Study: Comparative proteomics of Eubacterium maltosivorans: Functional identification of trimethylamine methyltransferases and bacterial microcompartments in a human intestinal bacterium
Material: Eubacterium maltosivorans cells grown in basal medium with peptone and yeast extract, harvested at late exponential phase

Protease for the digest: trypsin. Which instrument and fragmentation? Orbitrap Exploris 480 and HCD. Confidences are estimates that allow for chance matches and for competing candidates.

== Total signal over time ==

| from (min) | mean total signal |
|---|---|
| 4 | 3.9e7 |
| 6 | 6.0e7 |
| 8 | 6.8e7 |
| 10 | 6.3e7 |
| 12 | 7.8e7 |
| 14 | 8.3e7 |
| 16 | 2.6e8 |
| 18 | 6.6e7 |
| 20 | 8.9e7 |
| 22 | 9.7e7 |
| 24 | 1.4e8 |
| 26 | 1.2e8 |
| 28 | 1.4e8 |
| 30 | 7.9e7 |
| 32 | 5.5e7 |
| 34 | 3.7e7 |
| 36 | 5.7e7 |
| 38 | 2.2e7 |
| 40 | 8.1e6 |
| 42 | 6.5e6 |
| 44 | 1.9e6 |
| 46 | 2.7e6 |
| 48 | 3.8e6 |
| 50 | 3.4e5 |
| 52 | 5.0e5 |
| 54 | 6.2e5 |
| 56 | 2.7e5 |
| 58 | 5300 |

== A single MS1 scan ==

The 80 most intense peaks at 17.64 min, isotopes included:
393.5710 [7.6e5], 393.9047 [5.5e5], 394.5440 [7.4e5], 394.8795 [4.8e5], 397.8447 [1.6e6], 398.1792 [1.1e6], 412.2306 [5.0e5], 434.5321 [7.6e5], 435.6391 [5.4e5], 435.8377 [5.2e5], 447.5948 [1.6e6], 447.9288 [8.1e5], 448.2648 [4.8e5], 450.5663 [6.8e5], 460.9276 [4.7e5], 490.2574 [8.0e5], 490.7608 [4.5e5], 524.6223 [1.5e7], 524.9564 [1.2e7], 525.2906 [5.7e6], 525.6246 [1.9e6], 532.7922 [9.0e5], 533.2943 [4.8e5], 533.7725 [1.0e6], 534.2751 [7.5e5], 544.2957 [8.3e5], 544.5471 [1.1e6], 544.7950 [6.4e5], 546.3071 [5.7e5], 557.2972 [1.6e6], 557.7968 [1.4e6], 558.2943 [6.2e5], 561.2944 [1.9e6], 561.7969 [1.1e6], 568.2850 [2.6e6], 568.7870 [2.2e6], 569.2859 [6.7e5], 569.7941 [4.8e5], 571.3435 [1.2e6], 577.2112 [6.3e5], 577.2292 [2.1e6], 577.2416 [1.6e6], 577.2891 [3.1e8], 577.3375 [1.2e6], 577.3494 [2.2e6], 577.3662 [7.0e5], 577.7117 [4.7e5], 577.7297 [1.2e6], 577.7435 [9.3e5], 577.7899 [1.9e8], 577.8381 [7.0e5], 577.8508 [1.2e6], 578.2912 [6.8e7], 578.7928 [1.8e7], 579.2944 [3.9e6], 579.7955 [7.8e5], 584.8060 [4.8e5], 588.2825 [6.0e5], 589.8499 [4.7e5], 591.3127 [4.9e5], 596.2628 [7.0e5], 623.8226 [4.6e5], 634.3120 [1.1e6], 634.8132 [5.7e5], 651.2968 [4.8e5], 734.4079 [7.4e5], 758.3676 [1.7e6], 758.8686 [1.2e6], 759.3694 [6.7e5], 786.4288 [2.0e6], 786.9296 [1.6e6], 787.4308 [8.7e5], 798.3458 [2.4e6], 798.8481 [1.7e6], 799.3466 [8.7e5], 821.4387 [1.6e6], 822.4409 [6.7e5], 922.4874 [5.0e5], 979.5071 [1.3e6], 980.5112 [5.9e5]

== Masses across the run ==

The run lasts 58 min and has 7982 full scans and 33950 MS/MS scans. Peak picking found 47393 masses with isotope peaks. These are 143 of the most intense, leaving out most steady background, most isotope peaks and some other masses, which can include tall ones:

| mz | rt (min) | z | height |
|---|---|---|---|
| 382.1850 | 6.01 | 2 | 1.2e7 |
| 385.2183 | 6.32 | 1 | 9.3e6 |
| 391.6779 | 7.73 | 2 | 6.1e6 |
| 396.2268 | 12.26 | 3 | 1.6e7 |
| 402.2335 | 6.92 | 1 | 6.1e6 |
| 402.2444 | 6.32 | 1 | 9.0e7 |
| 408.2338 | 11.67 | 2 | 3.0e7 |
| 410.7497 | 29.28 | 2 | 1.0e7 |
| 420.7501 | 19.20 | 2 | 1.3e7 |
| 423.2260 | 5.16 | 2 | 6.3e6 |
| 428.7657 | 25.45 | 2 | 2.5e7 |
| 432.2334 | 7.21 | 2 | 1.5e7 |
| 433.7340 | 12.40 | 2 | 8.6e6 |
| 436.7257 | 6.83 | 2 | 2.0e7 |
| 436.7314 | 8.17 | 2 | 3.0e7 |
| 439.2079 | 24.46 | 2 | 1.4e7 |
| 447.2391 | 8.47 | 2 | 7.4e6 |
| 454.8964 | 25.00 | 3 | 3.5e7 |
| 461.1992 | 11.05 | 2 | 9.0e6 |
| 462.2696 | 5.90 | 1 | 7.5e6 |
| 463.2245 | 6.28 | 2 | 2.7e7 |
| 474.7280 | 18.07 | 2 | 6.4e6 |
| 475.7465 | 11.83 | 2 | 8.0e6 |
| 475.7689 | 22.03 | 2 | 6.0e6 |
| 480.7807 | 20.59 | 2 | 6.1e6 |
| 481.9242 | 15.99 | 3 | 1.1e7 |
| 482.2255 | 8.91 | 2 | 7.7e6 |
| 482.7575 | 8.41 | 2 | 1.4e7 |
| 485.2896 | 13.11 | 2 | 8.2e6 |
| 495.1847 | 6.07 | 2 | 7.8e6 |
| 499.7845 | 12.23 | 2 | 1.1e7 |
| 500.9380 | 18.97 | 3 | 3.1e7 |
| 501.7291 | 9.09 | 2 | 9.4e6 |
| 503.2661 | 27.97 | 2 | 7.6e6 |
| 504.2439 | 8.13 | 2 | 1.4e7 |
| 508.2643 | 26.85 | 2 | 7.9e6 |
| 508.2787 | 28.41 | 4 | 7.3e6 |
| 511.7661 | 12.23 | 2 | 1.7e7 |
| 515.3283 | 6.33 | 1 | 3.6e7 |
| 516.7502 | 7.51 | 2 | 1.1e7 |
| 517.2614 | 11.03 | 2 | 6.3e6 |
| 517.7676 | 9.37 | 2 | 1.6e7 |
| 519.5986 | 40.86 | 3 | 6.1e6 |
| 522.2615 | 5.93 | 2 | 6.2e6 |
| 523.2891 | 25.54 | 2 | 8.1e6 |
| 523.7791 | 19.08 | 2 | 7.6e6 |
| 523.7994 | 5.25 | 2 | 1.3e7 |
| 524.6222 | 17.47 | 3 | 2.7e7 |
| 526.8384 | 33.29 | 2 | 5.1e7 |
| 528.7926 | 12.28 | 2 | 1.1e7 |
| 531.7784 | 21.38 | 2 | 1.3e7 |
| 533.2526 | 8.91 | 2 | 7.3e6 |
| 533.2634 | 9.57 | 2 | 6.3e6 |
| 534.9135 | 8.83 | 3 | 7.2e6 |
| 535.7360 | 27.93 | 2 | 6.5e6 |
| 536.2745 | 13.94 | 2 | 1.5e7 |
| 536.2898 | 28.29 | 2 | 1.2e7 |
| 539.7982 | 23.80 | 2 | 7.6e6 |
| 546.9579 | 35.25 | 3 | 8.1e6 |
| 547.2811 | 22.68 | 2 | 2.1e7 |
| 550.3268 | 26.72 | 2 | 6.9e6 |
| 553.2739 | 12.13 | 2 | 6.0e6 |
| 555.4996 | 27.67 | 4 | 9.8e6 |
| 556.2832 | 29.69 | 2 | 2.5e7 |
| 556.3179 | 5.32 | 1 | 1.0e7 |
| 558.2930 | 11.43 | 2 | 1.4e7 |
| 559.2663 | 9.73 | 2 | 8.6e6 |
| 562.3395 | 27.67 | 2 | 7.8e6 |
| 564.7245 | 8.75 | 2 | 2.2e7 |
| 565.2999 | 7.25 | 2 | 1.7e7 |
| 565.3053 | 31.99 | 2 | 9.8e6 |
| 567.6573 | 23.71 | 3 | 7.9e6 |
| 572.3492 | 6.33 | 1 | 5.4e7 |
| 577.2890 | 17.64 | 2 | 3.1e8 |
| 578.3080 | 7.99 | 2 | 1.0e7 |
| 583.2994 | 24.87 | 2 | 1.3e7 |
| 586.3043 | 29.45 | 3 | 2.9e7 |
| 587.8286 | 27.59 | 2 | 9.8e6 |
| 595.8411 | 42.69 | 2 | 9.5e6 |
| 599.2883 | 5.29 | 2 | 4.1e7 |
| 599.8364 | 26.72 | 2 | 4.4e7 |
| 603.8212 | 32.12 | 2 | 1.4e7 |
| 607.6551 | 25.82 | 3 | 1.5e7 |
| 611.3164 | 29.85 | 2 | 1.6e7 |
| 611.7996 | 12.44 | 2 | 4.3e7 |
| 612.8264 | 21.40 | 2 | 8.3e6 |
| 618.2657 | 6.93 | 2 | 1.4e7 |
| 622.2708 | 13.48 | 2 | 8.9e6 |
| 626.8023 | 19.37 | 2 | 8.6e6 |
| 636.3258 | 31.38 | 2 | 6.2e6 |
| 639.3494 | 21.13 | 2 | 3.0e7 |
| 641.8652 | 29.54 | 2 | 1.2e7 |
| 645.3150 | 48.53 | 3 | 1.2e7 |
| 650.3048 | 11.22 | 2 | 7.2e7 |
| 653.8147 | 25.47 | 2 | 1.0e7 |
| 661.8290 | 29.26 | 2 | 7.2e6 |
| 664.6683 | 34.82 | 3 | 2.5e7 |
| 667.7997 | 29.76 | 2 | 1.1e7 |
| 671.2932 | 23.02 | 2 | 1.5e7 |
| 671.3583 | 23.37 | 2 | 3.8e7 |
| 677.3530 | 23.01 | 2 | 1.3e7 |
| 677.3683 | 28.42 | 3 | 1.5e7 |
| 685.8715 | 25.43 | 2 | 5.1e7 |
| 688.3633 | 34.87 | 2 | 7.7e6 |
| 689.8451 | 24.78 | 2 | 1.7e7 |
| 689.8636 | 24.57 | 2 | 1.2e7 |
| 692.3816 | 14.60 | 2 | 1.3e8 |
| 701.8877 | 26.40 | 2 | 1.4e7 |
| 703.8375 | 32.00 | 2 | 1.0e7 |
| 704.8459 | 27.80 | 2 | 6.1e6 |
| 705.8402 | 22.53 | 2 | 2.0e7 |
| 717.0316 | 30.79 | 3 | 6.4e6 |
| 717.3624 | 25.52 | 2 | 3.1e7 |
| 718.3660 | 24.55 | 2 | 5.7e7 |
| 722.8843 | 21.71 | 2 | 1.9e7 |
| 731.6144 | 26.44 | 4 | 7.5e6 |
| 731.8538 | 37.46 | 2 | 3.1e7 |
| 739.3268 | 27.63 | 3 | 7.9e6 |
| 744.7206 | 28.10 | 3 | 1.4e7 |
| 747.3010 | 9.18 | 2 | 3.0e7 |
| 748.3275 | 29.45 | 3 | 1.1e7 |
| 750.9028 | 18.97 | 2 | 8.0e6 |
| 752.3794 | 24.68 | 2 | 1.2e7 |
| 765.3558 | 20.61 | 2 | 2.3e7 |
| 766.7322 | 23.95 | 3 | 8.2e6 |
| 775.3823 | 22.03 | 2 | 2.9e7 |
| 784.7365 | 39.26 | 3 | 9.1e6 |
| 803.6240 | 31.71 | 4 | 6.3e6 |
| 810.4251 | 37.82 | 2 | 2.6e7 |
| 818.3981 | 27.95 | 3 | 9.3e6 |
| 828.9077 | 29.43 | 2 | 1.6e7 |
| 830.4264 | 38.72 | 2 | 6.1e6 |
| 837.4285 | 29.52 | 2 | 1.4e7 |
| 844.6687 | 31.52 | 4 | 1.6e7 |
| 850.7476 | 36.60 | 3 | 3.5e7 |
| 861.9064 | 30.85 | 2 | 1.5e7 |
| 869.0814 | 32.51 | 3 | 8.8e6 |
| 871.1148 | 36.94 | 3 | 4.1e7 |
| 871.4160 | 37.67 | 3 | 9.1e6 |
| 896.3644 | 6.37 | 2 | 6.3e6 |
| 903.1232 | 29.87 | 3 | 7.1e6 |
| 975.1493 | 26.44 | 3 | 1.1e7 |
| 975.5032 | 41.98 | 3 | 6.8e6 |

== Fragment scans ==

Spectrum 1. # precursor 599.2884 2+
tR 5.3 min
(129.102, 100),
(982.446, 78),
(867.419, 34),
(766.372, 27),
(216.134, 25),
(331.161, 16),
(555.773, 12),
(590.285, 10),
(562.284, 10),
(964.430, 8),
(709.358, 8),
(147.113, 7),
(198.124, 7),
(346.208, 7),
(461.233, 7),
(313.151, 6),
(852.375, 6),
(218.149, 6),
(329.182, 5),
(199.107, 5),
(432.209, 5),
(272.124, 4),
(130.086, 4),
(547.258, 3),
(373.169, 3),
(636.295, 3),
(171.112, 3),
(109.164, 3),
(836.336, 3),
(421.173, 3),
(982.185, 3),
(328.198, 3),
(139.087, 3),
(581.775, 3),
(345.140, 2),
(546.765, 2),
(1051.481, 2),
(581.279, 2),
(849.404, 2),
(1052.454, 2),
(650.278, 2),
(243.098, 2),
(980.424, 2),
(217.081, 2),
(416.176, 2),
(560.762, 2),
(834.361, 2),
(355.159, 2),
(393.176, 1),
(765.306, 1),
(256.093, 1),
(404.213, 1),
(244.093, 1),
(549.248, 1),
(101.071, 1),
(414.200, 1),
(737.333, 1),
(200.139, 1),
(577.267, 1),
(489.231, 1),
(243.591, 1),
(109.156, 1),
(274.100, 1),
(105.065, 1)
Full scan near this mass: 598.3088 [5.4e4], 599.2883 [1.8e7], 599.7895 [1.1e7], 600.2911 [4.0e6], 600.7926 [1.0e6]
Likeliest peptide: SKDTGFTDQAK
Chance of being right: 0.99
Next best: none found
Protein: CsbD family protein (CPZ25_002860, A0A4P9C4G3)
Fragment annotation: 129.102 y1-H2O | 982.446 y9 | 867.419 y8 | 766.372 y7 | 216.134 b2 | 331.161 b3 | 555.773 y10^2 | 590.285 precursor-H2O^2 | 562.284 y5 | 964.430 y9-H2O | 709.358 y6 | 147.113 y1 | 198.124 b2-H2O | 346.208 y3 | 461.233 y4 | 313.151 b3-H2O | 852.375 b8 | 218.149 y2 | 329.182 y3-NH3 | 199.107 b2-NH3 | 432.209 b4 | 130.086 y1-NH3 | 547.258 y10-NH3^2 | 636.295 b6 | 421.173 int. DTGF | 328.198 y3-H2O | 345.140 int. TDQ | 546.765 y10-H2O^2 | 1051.481 b10 | 849.404 y8-H2O | 980.424 b9 | 217.081 int. DT | 416.176 int. TDQA | 834.361 b8-H2O | 404.213 a4 | 244.093 int. DQ | 101.071 imm Q | 414.200 b4-H2O | 737.333 b7 | 200.139 y2-H2O | 489.231 b5

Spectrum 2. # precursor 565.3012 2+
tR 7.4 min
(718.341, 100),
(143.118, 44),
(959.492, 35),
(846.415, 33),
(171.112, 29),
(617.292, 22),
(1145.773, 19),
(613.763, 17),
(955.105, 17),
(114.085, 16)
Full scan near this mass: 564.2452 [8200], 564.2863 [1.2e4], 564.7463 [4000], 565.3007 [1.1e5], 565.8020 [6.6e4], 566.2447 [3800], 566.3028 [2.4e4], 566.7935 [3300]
Likeliest peptide: AVLQTANEQR
Chance of being right: 0.90
Next best: none found
Protein: Fructose-1,6-bisphosphate aldolase, class II (fba, A0A4P9CD99)
Fragment annotation: 718.341 y6 | 143.118 a2 | 959.492 y8 | 846.415 y7 | 171.112 b2 | 617.292 y5

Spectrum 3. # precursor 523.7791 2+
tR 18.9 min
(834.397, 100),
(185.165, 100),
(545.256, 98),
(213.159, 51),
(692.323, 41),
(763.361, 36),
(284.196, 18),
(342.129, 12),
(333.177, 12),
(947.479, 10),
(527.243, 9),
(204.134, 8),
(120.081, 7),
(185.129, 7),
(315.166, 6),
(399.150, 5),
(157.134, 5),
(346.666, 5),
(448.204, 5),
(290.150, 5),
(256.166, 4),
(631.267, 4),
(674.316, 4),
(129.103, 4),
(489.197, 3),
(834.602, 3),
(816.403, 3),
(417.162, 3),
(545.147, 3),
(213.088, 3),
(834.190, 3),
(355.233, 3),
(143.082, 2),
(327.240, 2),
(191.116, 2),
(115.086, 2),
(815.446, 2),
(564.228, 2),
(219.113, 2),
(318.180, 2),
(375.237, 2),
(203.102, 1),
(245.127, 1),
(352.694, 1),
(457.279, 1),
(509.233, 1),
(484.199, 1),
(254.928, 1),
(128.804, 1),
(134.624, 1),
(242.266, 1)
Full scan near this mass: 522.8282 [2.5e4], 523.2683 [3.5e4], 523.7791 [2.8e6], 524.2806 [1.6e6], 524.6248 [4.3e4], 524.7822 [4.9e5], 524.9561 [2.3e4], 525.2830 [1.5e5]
Likeliest peptide: VLAAFPDEGK
Chance of being right: 0.99
Next best: none found
Protein: Large ribosomal subunit protein uL24 (rplX, A0A4P9C847)
Fragment annotation: 834.397 y8 | 185.165 a2 | 545.256 y5 | 213.159 b2 | 692.323 y6 | 763.361 y7 | 284.196 b3 | 342.129 int. PDE | 333.177 y3 | 947.479 y9 | 527.243 y5-H2O | 204.134 y2 | 120.081 imm F | 185.129 int. LA | 315.166 y3-H2O | 399.150 int. PDEG | 157.134 int. LA-CO | 346.666 y6^2 | 448.204 y4 | 290.150 int. AAF | 256.166 int. LAA | 674.316 y6-H2O | 129.103 y1-H2O | 489.197 int. FPDE | 213.088 int. PD | 355.233 b4 | 143.082 int. AA | 327.240 a4 | 191.116 int. AF-CO | 115.086 int. AA-CO | 219.113 int. AF | 245.127 int. FP

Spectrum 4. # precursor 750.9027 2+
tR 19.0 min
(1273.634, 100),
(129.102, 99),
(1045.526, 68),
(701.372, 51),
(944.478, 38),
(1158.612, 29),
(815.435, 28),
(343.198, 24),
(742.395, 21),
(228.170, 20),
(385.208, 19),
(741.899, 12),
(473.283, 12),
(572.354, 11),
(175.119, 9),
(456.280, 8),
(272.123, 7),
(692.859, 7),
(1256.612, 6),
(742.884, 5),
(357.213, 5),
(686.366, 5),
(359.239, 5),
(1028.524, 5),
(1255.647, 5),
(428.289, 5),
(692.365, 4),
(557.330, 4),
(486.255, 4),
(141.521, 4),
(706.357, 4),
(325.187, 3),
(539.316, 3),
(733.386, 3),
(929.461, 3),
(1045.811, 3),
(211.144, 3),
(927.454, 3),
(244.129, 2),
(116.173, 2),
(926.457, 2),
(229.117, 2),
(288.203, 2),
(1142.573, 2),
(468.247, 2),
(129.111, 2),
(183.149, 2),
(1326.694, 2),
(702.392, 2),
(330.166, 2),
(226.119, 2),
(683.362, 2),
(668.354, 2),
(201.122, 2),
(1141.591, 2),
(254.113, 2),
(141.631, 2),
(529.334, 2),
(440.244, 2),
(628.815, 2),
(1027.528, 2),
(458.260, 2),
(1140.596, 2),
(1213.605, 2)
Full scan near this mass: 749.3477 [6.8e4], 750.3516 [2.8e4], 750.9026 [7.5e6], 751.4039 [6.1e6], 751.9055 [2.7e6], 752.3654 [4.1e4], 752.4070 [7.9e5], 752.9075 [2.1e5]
Likeliest peptide: VKDLTENEVNALR
Chance of being right: 0.99
Next best: none found
Protein: Small ribosomal subunit protein uS13 (rpsM, A0A4P9C8H4)
Fragment annotation: 1273.634 y11 | 1045.526 y9 | 701.372 y12^2 | 944.478 y8 | 1158.612 y10 | 815.435 y7 | 343.198 b3 | 742.395 precursor-NH3^2 | 228.170 b2 | 741.899 precursor-H2O^2 | 473.283 y4 | 572.354 y5 | 175.119 y1 | 456.280 b4 | 692.859 y12-NH3^2 | 1256.612 y11-NH3 | 357.213 int. KDL | 686.366 b6 | 359.239 y3 | 1028.524 b9 | 428.289 a4 | 692.365 y12-H2O^2 | 557.330 b5 | 325.187 b3-H2O | 539.316 b5-H2O | 929.461 b8 | 211.144 b2-NH3 | 927.454 y8-NH3 | 244.129 int. KD | 229.117 int. DL | 288.203 y2 | 1142.573 b10 | 1326.694 b12 | 330.166 int. DLT | 201.122 int. DL-CO | 1141.591 y10-NH3 | 529.334 a5 | 628.815 y11-NH3^2 | 458.260 int. KDLT | 1140.596 y10-H2O | 1213.605 b11

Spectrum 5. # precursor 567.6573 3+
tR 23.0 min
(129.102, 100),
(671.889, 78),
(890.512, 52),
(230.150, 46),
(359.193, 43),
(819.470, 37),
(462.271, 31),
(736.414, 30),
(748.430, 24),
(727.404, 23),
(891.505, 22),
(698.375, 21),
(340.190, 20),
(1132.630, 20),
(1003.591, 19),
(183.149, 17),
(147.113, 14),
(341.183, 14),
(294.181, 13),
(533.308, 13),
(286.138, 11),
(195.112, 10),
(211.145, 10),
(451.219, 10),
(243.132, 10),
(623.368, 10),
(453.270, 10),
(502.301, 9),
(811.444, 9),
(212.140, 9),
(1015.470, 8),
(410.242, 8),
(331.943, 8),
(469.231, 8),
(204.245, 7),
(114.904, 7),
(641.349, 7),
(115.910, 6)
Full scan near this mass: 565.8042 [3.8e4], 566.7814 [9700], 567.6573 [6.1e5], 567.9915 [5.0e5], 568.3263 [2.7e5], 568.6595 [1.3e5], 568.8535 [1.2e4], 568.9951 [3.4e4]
Likeliest peptide: TKEPIEIAASKAPAFK
Chance of being right: 0.99
Next best: none found
Protein: HU family DNA-binding protein (CPZ25_009200, A0A4P9C9X5)
Fragment annotation: 129.102 y1-H2O | 671.889 y13^2 | 890.512 y9 | 230.150 b2 | 359.193 b3 | 819.470 y8 | 462.271 y4 | 736.414 y14^2 | 748.430 y7 | 727.404 y14-H2O^2 | 698.375 b6 | 1132.630 y11 | 1003.591 y10 | 183.149 int. PI-CO | 147.113 y1 | 341.183 b3-H2O | 294.181 y2 | 533.308 y5 | 211.145 int. PI | 243.132 int. IE | 623.368 y12^2 | 453.270 int. PIEI | 502.301 y10^2 | 811.444 b7 | 212.140 b2-H2O | 410.242 y8^2 | 469.231 int. EPIE

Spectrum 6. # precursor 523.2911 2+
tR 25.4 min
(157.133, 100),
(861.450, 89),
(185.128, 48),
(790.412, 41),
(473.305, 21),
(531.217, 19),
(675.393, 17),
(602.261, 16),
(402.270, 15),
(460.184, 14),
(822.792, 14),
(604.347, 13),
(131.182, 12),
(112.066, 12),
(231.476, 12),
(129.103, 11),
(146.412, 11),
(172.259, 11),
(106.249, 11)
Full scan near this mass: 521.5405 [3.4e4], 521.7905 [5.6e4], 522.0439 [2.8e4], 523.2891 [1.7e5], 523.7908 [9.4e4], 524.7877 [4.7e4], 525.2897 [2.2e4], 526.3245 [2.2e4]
Likeliest peptide: ALADAMAAAIK
Chance of being right: 0.99
Next best: none found
Protein: FprA family A-type flavoprotein (CPZ25_007960, A0A4P9C991)
Fragment annotation: 157.133 a2 | 861.450 y9 | 185.128 b2 | 790.412 y8 | 473.305 y5 | 402.270 y4 | 604.347 y6 | 129.103 y1-H2O

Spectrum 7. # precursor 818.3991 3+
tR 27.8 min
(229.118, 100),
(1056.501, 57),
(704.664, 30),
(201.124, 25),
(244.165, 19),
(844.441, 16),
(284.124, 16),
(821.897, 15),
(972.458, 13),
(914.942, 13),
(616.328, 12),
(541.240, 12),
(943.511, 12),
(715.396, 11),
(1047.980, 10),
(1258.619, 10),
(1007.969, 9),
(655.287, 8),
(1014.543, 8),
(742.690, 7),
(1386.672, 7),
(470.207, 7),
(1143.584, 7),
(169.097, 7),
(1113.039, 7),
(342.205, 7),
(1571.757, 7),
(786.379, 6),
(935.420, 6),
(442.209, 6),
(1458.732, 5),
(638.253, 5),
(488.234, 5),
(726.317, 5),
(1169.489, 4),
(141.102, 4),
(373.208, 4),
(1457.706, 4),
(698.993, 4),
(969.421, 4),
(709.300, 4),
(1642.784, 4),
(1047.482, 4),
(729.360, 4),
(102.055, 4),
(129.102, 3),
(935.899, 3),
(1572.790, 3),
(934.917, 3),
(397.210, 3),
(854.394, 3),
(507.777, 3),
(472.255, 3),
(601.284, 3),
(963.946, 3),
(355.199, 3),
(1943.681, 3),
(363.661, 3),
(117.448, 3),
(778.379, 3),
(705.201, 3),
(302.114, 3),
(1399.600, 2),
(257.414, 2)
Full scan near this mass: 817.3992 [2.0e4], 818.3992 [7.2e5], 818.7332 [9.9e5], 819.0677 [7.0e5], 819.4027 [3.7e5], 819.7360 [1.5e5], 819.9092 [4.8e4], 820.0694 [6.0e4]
Likeliest peptide: VEIPADWANAQDEAVEVKDEPK
Chance of being right: 0.99
Next best: none found
Protein: Pyruvate:ferredoxin oxidoreductase (nifJ, A0A4P9C5U9)
Fragment annotation: 229.118 b2 | 1056.501 y19^2 | 704.664 y19^3 | 201.124 a2 | 244.165 y2 | 844.441 y7 | 284.124 int. PAD | 821.897 y15^2 | 972.458 y17^2 | 914.942 y16^2 | 616.328 y5 | 541.240 int. PADWA | 943.511 y8 | 715.396 y6 | 1047.980 y19-NH3^2 | 1258.619 y11 | 1007.969 y18^2 | 655.287 int. PADWAN | 1014.543 y9 | 1386.672 y12 | 1143.584 y10 | 169.097 int. PA | 1113.039 y20^2 | 342.205 b3 | 1571.757 y14 | 786.379 y14^2 | 488.234 y4 | 141.102 int. PA-CO | 373.208 y3 | 1457.706 y13 | 1642.784 y15 | 1047.482 y19-H2O^2 | 729.360 y13^2 | 102.055 imm E | 129.102 y1-H2O | 397.210 int. IPAD | 507.777 y9^2 | 472.255 y8^2 | 963.946 y17-NH3^2 | 355.199 y3-H2O | 302.114 int. DW

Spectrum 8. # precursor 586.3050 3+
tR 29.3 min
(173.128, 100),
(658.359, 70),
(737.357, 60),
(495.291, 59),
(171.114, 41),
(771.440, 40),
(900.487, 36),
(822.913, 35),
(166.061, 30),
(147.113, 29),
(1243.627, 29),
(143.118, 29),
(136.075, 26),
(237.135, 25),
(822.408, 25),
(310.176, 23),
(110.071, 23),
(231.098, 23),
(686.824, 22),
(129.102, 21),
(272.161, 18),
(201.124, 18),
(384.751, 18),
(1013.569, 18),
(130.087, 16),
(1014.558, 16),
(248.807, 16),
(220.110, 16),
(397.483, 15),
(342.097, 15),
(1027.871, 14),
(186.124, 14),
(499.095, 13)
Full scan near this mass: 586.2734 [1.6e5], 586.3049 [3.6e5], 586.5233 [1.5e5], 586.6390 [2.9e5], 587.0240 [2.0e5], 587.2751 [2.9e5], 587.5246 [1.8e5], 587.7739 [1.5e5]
Likeliest peptide: LGLTEDDLELYGKYK
Chance of being right: 0.99
Next best: none found
Protein: Formate--tetrahydrofolate ligase (fhs, A0A4P9C900)
Fragment annotation: 658.359 y5 | 737.357 y12^2 | 495.291 y4 | 171.114 b2 | 771.440 y6 | 900.487 y7 | 822.913 y14^2 iso1 | 147.113 y1 | 1243.627 y10 | 143.118 a2 | 136.075 imm Y | 822.408 y14^2 | 310.176 y2 | 231.098 int. TE | 686.824 y11^2 | 129.102 y1-H2O | 272.161 int. GLT | 1013.569 y8 | 130.087 y1-NH3 | 186.124 int. GK

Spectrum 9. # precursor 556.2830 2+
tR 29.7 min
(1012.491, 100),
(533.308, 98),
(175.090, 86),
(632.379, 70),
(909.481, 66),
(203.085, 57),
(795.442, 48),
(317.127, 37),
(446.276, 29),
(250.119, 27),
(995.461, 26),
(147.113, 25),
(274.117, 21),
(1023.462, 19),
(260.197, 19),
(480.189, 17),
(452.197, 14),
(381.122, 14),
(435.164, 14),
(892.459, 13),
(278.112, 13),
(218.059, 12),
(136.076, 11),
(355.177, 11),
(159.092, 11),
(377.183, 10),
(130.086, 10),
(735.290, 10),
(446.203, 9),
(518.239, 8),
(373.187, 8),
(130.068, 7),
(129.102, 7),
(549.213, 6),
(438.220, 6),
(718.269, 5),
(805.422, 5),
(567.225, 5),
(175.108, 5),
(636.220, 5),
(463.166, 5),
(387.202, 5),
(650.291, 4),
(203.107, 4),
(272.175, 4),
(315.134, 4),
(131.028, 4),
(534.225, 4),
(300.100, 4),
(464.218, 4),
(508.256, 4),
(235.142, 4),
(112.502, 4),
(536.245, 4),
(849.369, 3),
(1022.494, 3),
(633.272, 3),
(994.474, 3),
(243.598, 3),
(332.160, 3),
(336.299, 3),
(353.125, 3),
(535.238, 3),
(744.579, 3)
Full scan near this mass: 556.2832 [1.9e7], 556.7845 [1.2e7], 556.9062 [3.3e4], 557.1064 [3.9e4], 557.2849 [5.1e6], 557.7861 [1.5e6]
Likeliest peptide: VCNYVSWIK
Chance of being right: 0.99
Next best: none found
Protein: Serine protease 1 (PRSS1, P00760, Bos taurus), a common contaminant
Fragment annotation: 1012.491 y8 | 533.308 y4 | 175.090 a2 | 632.379 y5 | 909.481 y7 | 203.085 b2 | 795.442 y6 | 317.127 b3 | 446.276 y3 | 250.119 int. NY-CO | 995.461 y8-NH3 | 147.113 y1 | 274.117 int. SW | 260.197 y2 | 480.189 b4 | 452.197 a4 | 381.122 int. CNY | 892.459 y7-NH3 | 278.112 int. NY | 218.059 int. CN | 136.076 imm Y | 355.177 int. VSW-H2O | 159.092 imm W | 377.183 int. NYV | 130.086 y1-NH3 | 373.187 int. VSW | 129.102 y1-H2O | 463.166 b4-NH3 | 387.202 int. SWI | 300.100 b3-NH3 | 994.474 y8-H2O

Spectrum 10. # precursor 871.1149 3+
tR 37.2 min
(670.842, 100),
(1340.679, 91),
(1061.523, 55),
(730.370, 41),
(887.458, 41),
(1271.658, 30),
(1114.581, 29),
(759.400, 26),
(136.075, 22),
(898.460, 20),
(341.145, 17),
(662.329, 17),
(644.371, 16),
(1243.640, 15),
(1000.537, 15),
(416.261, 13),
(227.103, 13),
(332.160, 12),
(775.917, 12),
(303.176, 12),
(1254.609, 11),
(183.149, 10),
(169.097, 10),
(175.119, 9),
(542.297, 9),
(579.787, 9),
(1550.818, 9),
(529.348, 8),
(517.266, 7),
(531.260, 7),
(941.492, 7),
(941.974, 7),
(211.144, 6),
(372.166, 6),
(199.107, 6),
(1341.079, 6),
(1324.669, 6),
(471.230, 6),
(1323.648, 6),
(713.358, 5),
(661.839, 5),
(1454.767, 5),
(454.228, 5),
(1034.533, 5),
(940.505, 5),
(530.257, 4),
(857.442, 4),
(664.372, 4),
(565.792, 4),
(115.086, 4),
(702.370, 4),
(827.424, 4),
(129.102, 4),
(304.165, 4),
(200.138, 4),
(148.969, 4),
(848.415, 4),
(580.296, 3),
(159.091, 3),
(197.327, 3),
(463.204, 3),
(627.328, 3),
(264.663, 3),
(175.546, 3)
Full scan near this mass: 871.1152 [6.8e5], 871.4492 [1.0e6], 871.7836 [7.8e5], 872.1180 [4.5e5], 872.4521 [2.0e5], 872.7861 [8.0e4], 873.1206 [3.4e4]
Likeliest peptide: MKGWQVPAYPLPENLQDDIIQR
Chance of being right: 0.99
Next best: none found
Protein: Glutamate decarboxylase (CPZ25_017700, A0A4P9CDW7)
Fragment annotation: 670.842 y11^2 | 1340.679 y11 | 1061.523 b9 | 730.370 b6 | 887.458 y7 | 1271.658 b11 | 1114.581 y9 | 759.400 y6 | 136.075 imm Y | 898.460 b8 | 341.145 int. PEN | 662.329 y11-NH3^2 | 644.371 y5 | 1000.537 y8 | 416.261 y3 | 227.103 int. PE | 332.160 int. PAY | 775.917 y13^2 | 303.176 y2 | 183.149 int. PL-CO | 169.097 int. PA | 175.119 y1 | 542.297 int. PAYPL | 579.787 b10^2 | 1550.818 y13 | 529.348 y4 | 531.260 b9^2 | 941.492 y16^2 | 211.144 int. PL | 372.166 int. GWQ | 199.107 int. PE-CO | 1323.648 y11-NH3 | 661.839 y11-H2O^2 | 454.228 int. LPEN | 857.442 y14^2 | 702.370 a6 | 827.424 b7 | 159.091 imm W | 627.328 b11-H2O^2

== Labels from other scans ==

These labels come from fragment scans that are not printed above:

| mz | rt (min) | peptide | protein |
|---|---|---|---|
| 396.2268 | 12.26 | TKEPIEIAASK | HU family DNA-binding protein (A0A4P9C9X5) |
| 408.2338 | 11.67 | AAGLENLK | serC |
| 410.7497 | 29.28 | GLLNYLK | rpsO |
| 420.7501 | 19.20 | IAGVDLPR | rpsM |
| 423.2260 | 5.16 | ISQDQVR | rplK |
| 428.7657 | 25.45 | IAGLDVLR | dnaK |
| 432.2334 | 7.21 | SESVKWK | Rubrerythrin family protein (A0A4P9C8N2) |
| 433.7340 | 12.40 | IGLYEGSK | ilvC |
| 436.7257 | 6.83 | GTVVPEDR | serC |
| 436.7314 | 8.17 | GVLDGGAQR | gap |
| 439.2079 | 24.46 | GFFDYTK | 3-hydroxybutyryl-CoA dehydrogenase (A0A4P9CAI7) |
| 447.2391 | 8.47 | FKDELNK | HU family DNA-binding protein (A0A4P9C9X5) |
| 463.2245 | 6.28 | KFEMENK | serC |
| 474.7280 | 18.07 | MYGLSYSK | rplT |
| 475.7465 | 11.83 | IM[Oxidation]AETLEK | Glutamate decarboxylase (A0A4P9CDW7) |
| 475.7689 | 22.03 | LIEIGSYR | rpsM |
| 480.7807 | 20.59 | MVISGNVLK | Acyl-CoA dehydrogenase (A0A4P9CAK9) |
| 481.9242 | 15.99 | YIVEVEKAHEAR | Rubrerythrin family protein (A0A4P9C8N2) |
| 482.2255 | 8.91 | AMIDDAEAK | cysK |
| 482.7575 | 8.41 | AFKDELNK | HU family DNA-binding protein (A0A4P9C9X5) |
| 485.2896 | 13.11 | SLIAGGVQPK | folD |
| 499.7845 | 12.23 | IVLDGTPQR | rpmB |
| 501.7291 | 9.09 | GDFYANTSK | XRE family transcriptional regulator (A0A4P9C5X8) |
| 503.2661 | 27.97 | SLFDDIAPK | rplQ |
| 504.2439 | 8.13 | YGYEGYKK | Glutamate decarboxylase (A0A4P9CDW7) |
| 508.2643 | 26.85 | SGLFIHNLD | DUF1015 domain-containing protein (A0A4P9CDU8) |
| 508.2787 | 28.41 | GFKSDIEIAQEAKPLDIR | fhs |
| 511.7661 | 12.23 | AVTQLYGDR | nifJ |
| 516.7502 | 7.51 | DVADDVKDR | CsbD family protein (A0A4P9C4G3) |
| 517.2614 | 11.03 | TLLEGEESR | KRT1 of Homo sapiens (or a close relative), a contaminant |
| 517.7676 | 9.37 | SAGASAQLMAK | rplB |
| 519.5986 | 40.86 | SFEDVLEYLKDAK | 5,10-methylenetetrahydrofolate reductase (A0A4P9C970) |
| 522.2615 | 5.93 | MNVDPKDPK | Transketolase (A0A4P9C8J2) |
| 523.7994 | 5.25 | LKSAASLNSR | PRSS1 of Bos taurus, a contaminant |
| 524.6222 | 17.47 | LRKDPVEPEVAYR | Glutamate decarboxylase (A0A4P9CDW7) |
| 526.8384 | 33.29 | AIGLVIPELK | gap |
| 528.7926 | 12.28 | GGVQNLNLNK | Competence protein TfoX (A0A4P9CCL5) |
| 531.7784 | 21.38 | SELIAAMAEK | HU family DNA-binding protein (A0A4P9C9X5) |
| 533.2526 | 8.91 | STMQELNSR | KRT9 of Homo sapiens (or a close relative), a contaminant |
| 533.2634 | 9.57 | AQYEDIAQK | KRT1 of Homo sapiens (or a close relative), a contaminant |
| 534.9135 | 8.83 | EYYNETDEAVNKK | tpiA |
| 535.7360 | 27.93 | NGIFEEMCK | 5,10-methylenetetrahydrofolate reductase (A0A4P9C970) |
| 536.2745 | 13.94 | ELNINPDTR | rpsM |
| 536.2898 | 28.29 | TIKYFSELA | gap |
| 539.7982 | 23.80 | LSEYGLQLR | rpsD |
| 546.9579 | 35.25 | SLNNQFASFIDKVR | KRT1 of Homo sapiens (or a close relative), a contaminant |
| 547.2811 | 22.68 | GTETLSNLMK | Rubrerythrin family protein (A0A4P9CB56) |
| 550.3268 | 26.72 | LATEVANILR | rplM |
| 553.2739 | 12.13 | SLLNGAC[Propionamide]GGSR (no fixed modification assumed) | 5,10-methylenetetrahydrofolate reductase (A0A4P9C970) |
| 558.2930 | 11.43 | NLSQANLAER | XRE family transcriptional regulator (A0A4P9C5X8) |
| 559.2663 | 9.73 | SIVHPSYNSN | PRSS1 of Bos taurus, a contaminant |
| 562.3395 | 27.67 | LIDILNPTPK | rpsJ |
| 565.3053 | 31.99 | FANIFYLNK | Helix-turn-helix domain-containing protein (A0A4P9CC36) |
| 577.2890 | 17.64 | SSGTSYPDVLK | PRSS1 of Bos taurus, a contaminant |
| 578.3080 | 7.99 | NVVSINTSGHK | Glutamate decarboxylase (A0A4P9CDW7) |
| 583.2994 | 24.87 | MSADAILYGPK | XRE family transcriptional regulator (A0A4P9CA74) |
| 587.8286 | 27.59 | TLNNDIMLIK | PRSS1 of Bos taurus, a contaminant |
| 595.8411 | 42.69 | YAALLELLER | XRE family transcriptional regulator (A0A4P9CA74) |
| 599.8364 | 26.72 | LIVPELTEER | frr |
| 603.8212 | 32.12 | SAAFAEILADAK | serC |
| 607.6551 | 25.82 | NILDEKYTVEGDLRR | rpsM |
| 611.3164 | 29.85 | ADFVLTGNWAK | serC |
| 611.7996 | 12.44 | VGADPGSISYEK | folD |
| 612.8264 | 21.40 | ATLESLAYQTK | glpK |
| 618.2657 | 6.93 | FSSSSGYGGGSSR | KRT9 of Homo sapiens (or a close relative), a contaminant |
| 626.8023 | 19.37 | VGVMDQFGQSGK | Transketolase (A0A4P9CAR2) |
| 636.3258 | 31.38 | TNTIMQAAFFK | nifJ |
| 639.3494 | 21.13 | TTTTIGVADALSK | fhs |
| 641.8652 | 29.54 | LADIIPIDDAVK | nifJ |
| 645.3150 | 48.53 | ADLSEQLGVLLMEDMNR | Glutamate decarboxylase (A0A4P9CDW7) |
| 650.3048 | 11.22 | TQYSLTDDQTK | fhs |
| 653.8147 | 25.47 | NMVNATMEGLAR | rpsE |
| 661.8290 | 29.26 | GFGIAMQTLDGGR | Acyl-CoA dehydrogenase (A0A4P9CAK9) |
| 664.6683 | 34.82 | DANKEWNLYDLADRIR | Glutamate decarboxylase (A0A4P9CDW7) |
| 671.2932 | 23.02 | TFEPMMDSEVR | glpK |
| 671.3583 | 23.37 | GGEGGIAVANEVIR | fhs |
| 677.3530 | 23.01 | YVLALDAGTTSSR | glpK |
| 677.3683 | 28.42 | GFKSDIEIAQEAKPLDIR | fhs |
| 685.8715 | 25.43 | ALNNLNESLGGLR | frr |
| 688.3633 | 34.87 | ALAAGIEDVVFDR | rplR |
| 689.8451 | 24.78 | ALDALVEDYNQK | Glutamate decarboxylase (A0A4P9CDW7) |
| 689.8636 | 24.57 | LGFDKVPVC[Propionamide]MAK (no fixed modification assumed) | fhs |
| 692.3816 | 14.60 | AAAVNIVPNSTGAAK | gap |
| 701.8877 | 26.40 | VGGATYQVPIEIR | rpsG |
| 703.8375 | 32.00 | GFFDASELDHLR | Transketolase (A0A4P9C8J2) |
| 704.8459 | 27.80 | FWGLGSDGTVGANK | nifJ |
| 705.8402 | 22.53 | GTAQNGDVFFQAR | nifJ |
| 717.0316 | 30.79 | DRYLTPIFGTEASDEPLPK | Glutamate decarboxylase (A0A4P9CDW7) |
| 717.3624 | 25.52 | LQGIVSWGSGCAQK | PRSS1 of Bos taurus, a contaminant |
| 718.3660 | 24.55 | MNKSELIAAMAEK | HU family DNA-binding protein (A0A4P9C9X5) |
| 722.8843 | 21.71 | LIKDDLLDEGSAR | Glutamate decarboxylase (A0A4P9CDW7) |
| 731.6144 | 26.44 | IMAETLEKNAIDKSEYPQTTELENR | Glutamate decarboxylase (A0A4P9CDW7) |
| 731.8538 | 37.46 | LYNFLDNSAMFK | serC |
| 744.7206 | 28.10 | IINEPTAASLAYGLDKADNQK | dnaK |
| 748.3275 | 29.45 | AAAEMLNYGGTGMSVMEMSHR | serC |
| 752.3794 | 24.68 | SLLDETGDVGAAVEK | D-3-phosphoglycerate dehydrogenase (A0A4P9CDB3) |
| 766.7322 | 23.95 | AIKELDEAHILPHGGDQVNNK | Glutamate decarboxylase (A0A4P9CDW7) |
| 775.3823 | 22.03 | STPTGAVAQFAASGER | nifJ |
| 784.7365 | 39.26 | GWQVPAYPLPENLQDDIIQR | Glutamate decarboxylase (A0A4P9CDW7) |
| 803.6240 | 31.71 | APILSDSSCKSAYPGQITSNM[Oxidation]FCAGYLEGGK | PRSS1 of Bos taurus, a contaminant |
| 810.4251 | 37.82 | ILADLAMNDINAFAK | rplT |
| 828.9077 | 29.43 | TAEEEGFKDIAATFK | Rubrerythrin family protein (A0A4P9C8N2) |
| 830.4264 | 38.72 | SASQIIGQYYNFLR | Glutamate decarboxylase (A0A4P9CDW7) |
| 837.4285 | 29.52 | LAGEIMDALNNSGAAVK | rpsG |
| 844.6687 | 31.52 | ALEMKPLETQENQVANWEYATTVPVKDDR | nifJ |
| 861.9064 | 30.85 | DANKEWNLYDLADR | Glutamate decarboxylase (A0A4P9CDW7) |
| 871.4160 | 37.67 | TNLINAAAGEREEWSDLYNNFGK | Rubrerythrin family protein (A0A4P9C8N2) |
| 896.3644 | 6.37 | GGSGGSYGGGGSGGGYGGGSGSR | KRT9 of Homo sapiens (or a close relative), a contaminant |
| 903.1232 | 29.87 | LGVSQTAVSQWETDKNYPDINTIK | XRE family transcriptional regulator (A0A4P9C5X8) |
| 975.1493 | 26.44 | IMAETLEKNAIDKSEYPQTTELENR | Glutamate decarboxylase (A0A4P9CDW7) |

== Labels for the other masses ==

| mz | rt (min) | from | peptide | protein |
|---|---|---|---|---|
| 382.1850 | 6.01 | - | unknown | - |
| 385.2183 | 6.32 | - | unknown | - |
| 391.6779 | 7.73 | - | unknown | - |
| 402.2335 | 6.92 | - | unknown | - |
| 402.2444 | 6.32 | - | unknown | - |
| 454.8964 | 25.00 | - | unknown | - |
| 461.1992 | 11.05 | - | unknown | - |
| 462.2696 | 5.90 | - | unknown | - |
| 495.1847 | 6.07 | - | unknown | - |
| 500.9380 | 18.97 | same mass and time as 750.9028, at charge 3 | VKDLTENEVNALR | rpsM |
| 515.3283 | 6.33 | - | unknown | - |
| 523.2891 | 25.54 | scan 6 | ALADAMAAAIK | FprA family A-type flavoprotein (A0A4P9C991) |
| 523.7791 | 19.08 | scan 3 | VLAAFPDEGK | rplX |
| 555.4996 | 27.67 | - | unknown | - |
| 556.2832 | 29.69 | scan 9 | VCNYVSWIK | PRSS1 of Bos taurus, a contaminant |
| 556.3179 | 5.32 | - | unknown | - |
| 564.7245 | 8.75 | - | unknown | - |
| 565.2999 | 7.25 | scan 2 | AVLQTANEQR | fba |
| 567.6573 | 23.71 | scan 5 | TKEPIEIAASKAPAFK | HU family DNA-binding protein (A0A4P9C9X5) |
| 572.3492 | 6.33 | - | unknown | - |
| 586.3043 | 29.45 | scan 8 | LGLTEDDLELYGKYK | fhs |
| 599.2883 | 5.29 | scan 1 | SKDTGFTDQAK | CsbD family protein (A0A4P9C4G3) |
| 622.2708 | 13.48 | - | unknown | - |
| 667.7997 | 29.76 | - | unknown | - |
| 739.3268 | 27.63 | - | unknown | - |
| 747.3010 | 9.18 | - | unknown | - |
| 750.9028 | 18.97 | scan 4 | VKDLTENEVNALR | rpsM |
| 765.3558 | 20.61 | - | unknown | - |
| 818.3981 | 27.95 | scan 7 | VEIPADWANAQDEAVEVKDEPK | nifJ |
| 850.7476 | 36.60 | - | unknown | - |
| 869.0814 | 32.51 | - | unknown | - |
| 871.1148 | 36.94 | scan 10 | MKGWQVPAYPLPENLQDDIIQR | Glutamate decarboxylase (A0A4P9CDW7) |
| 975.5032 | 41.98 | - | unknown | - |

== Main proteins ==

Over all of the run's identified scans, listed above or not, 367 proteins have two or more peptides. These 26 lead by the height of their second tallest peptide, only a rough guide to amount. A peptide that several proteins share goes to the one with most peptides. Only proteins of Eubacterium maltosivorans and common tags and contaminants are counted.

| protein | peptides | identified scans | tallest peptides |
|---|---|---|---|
| Glyceraldehyde-3-phosphate dehydrogenase (gap, A0A4P9CD46) | 20 | 46 | 1.3e8 5.1e7 3.0e7 |
| Ribosome-recycling factor (frr, A0A2A5TA57) | 14 | 41 | 5.1e7 4.4e7 2.4e6 |
| Formate--tetrahydrofolate ligase (fhs, A0A4P9C900) | 31 | 65 | 7.2e7 3.8e7 3.0e7 |
| Serine protease 1 (PRSS1, P00760, Bos taurus), a common contaminant | 20 | 61 | 3.1e8 3.1e7 2.5e7 |
| Phosphoserine aminotransferase (serC, A0A4P9CB50) | 23 | 48 | 3.1e7 3.0e7 2.7e7 |
| Glutamate decarboxylase (CPZ25_017700, A0A4P9CDW7) | 39 | 113 | 4.1e7 2.7e7 2.5e7 |
| Pyruvate:ferredoxin oxidoreductase (nifJ, A0A4P9C5U9) | 49 | 119 | 2.9e7 2.0e7 1.7e7 |
| HU family DNA-binding protein (CPZ25_009200, A0A4P9C9X5) | 10 | 57 | 5.7e7 1.6e7 1.4e7 |
| Rubrerythrin family protein (CPZ25_011190, A0A4P9C8N2) | 18 | 47 | 1.6e7 1.5e7 1.1e7 |
| Small ribosomal subunit protein uS13 (rpsM, A0A4P9C8H4) | 13 | 31 | 3.1e7 1.5e7 1.5e7 |
| Chaperone protein DnaK (dnaK, A0A4P9CEY8) | 30 | 45 | 2.5e7 1.4e7 5.9e6 |
| Keratin, type I cytoskeletal 9 (KRT9, P35527, Homo sapiens), a common contaminant | 11 | 22 | 2.3e7 1.4e7 7.3e6 |
| Small ribosomal subunit protein uS7 (rpsG, A0A4P9C8U5) | 7 | 15 | 1.4e7 1.4e7 4.6e6 |
| Glycerol kinase (glpK, A0A4P9C9B7) | 15 | 30 | 1.5e7 1.3e7 8.3e6 |
| CsbD family protein (CPZ25_002860, A0A4P9C4G3) | 8 | 23 | 4.1e7 1.1e7 2.9e6 |
| XRE family transcriptional regulator (CPZ25_014255, A0A4P9CA74) | 4 | 8 | 1.3e7 9.5e6 5.2e5 |
| XRE family transcriptional regulator (CPZ25_005370, A0A4P9C5X8) | 7 | 10 | 1.4e7 9.4e6 7.1e6 |
| Bifunctional protein FolD (folD, A0A4P9CB19) | 10 | 28 | 4.3e7 8.2e6 3.9e6 |
| Large ribosomal subunit protein bL20 (rplT, A0A4P9C512) | 4 | 10 | 2.6e7 6.4e6 2.1e6 |
| Keratin, type II cytoskeletal 1 (KRT1, P04264, Homo sapiens), a common contaminant | 16 | 25 | 8.1e6 6.3e6 6.3e6 |
| Transketolase (CPZ25_010845, A0A4P9C8J2) | 8 | 16 | 1.0e7 6.2e6 3.1e6 |
| 5,10-methylenetetrahydrofolate reductase (CPZ25_011930, A0A4P9C970) | 21 | 42 | 6.5e6 6.1e6 6.0e6 |
| Acyl-CoA dehydrogenase (CPZ25_015210, A0A4P9CAK9) | 15 | 23 | 7.2e6 6.1e6 5.7e6 |
| Large ribosomal subunit protein uL13 (rplM, A0A4V1GM15) | 6 | 7 | 6.9e6 5.9e6 1.6e6 |
| Cysteine synthase (cysK, A0A4P9CC48) | 13 | 19 | 7.7e6 5.8e6 2.2e6 |
| Large ribosomal subunit protein uL2 (rplB, A0A4V1GM18) | 11 | 32 | 1.6e7 5.7e6 4.1e6 |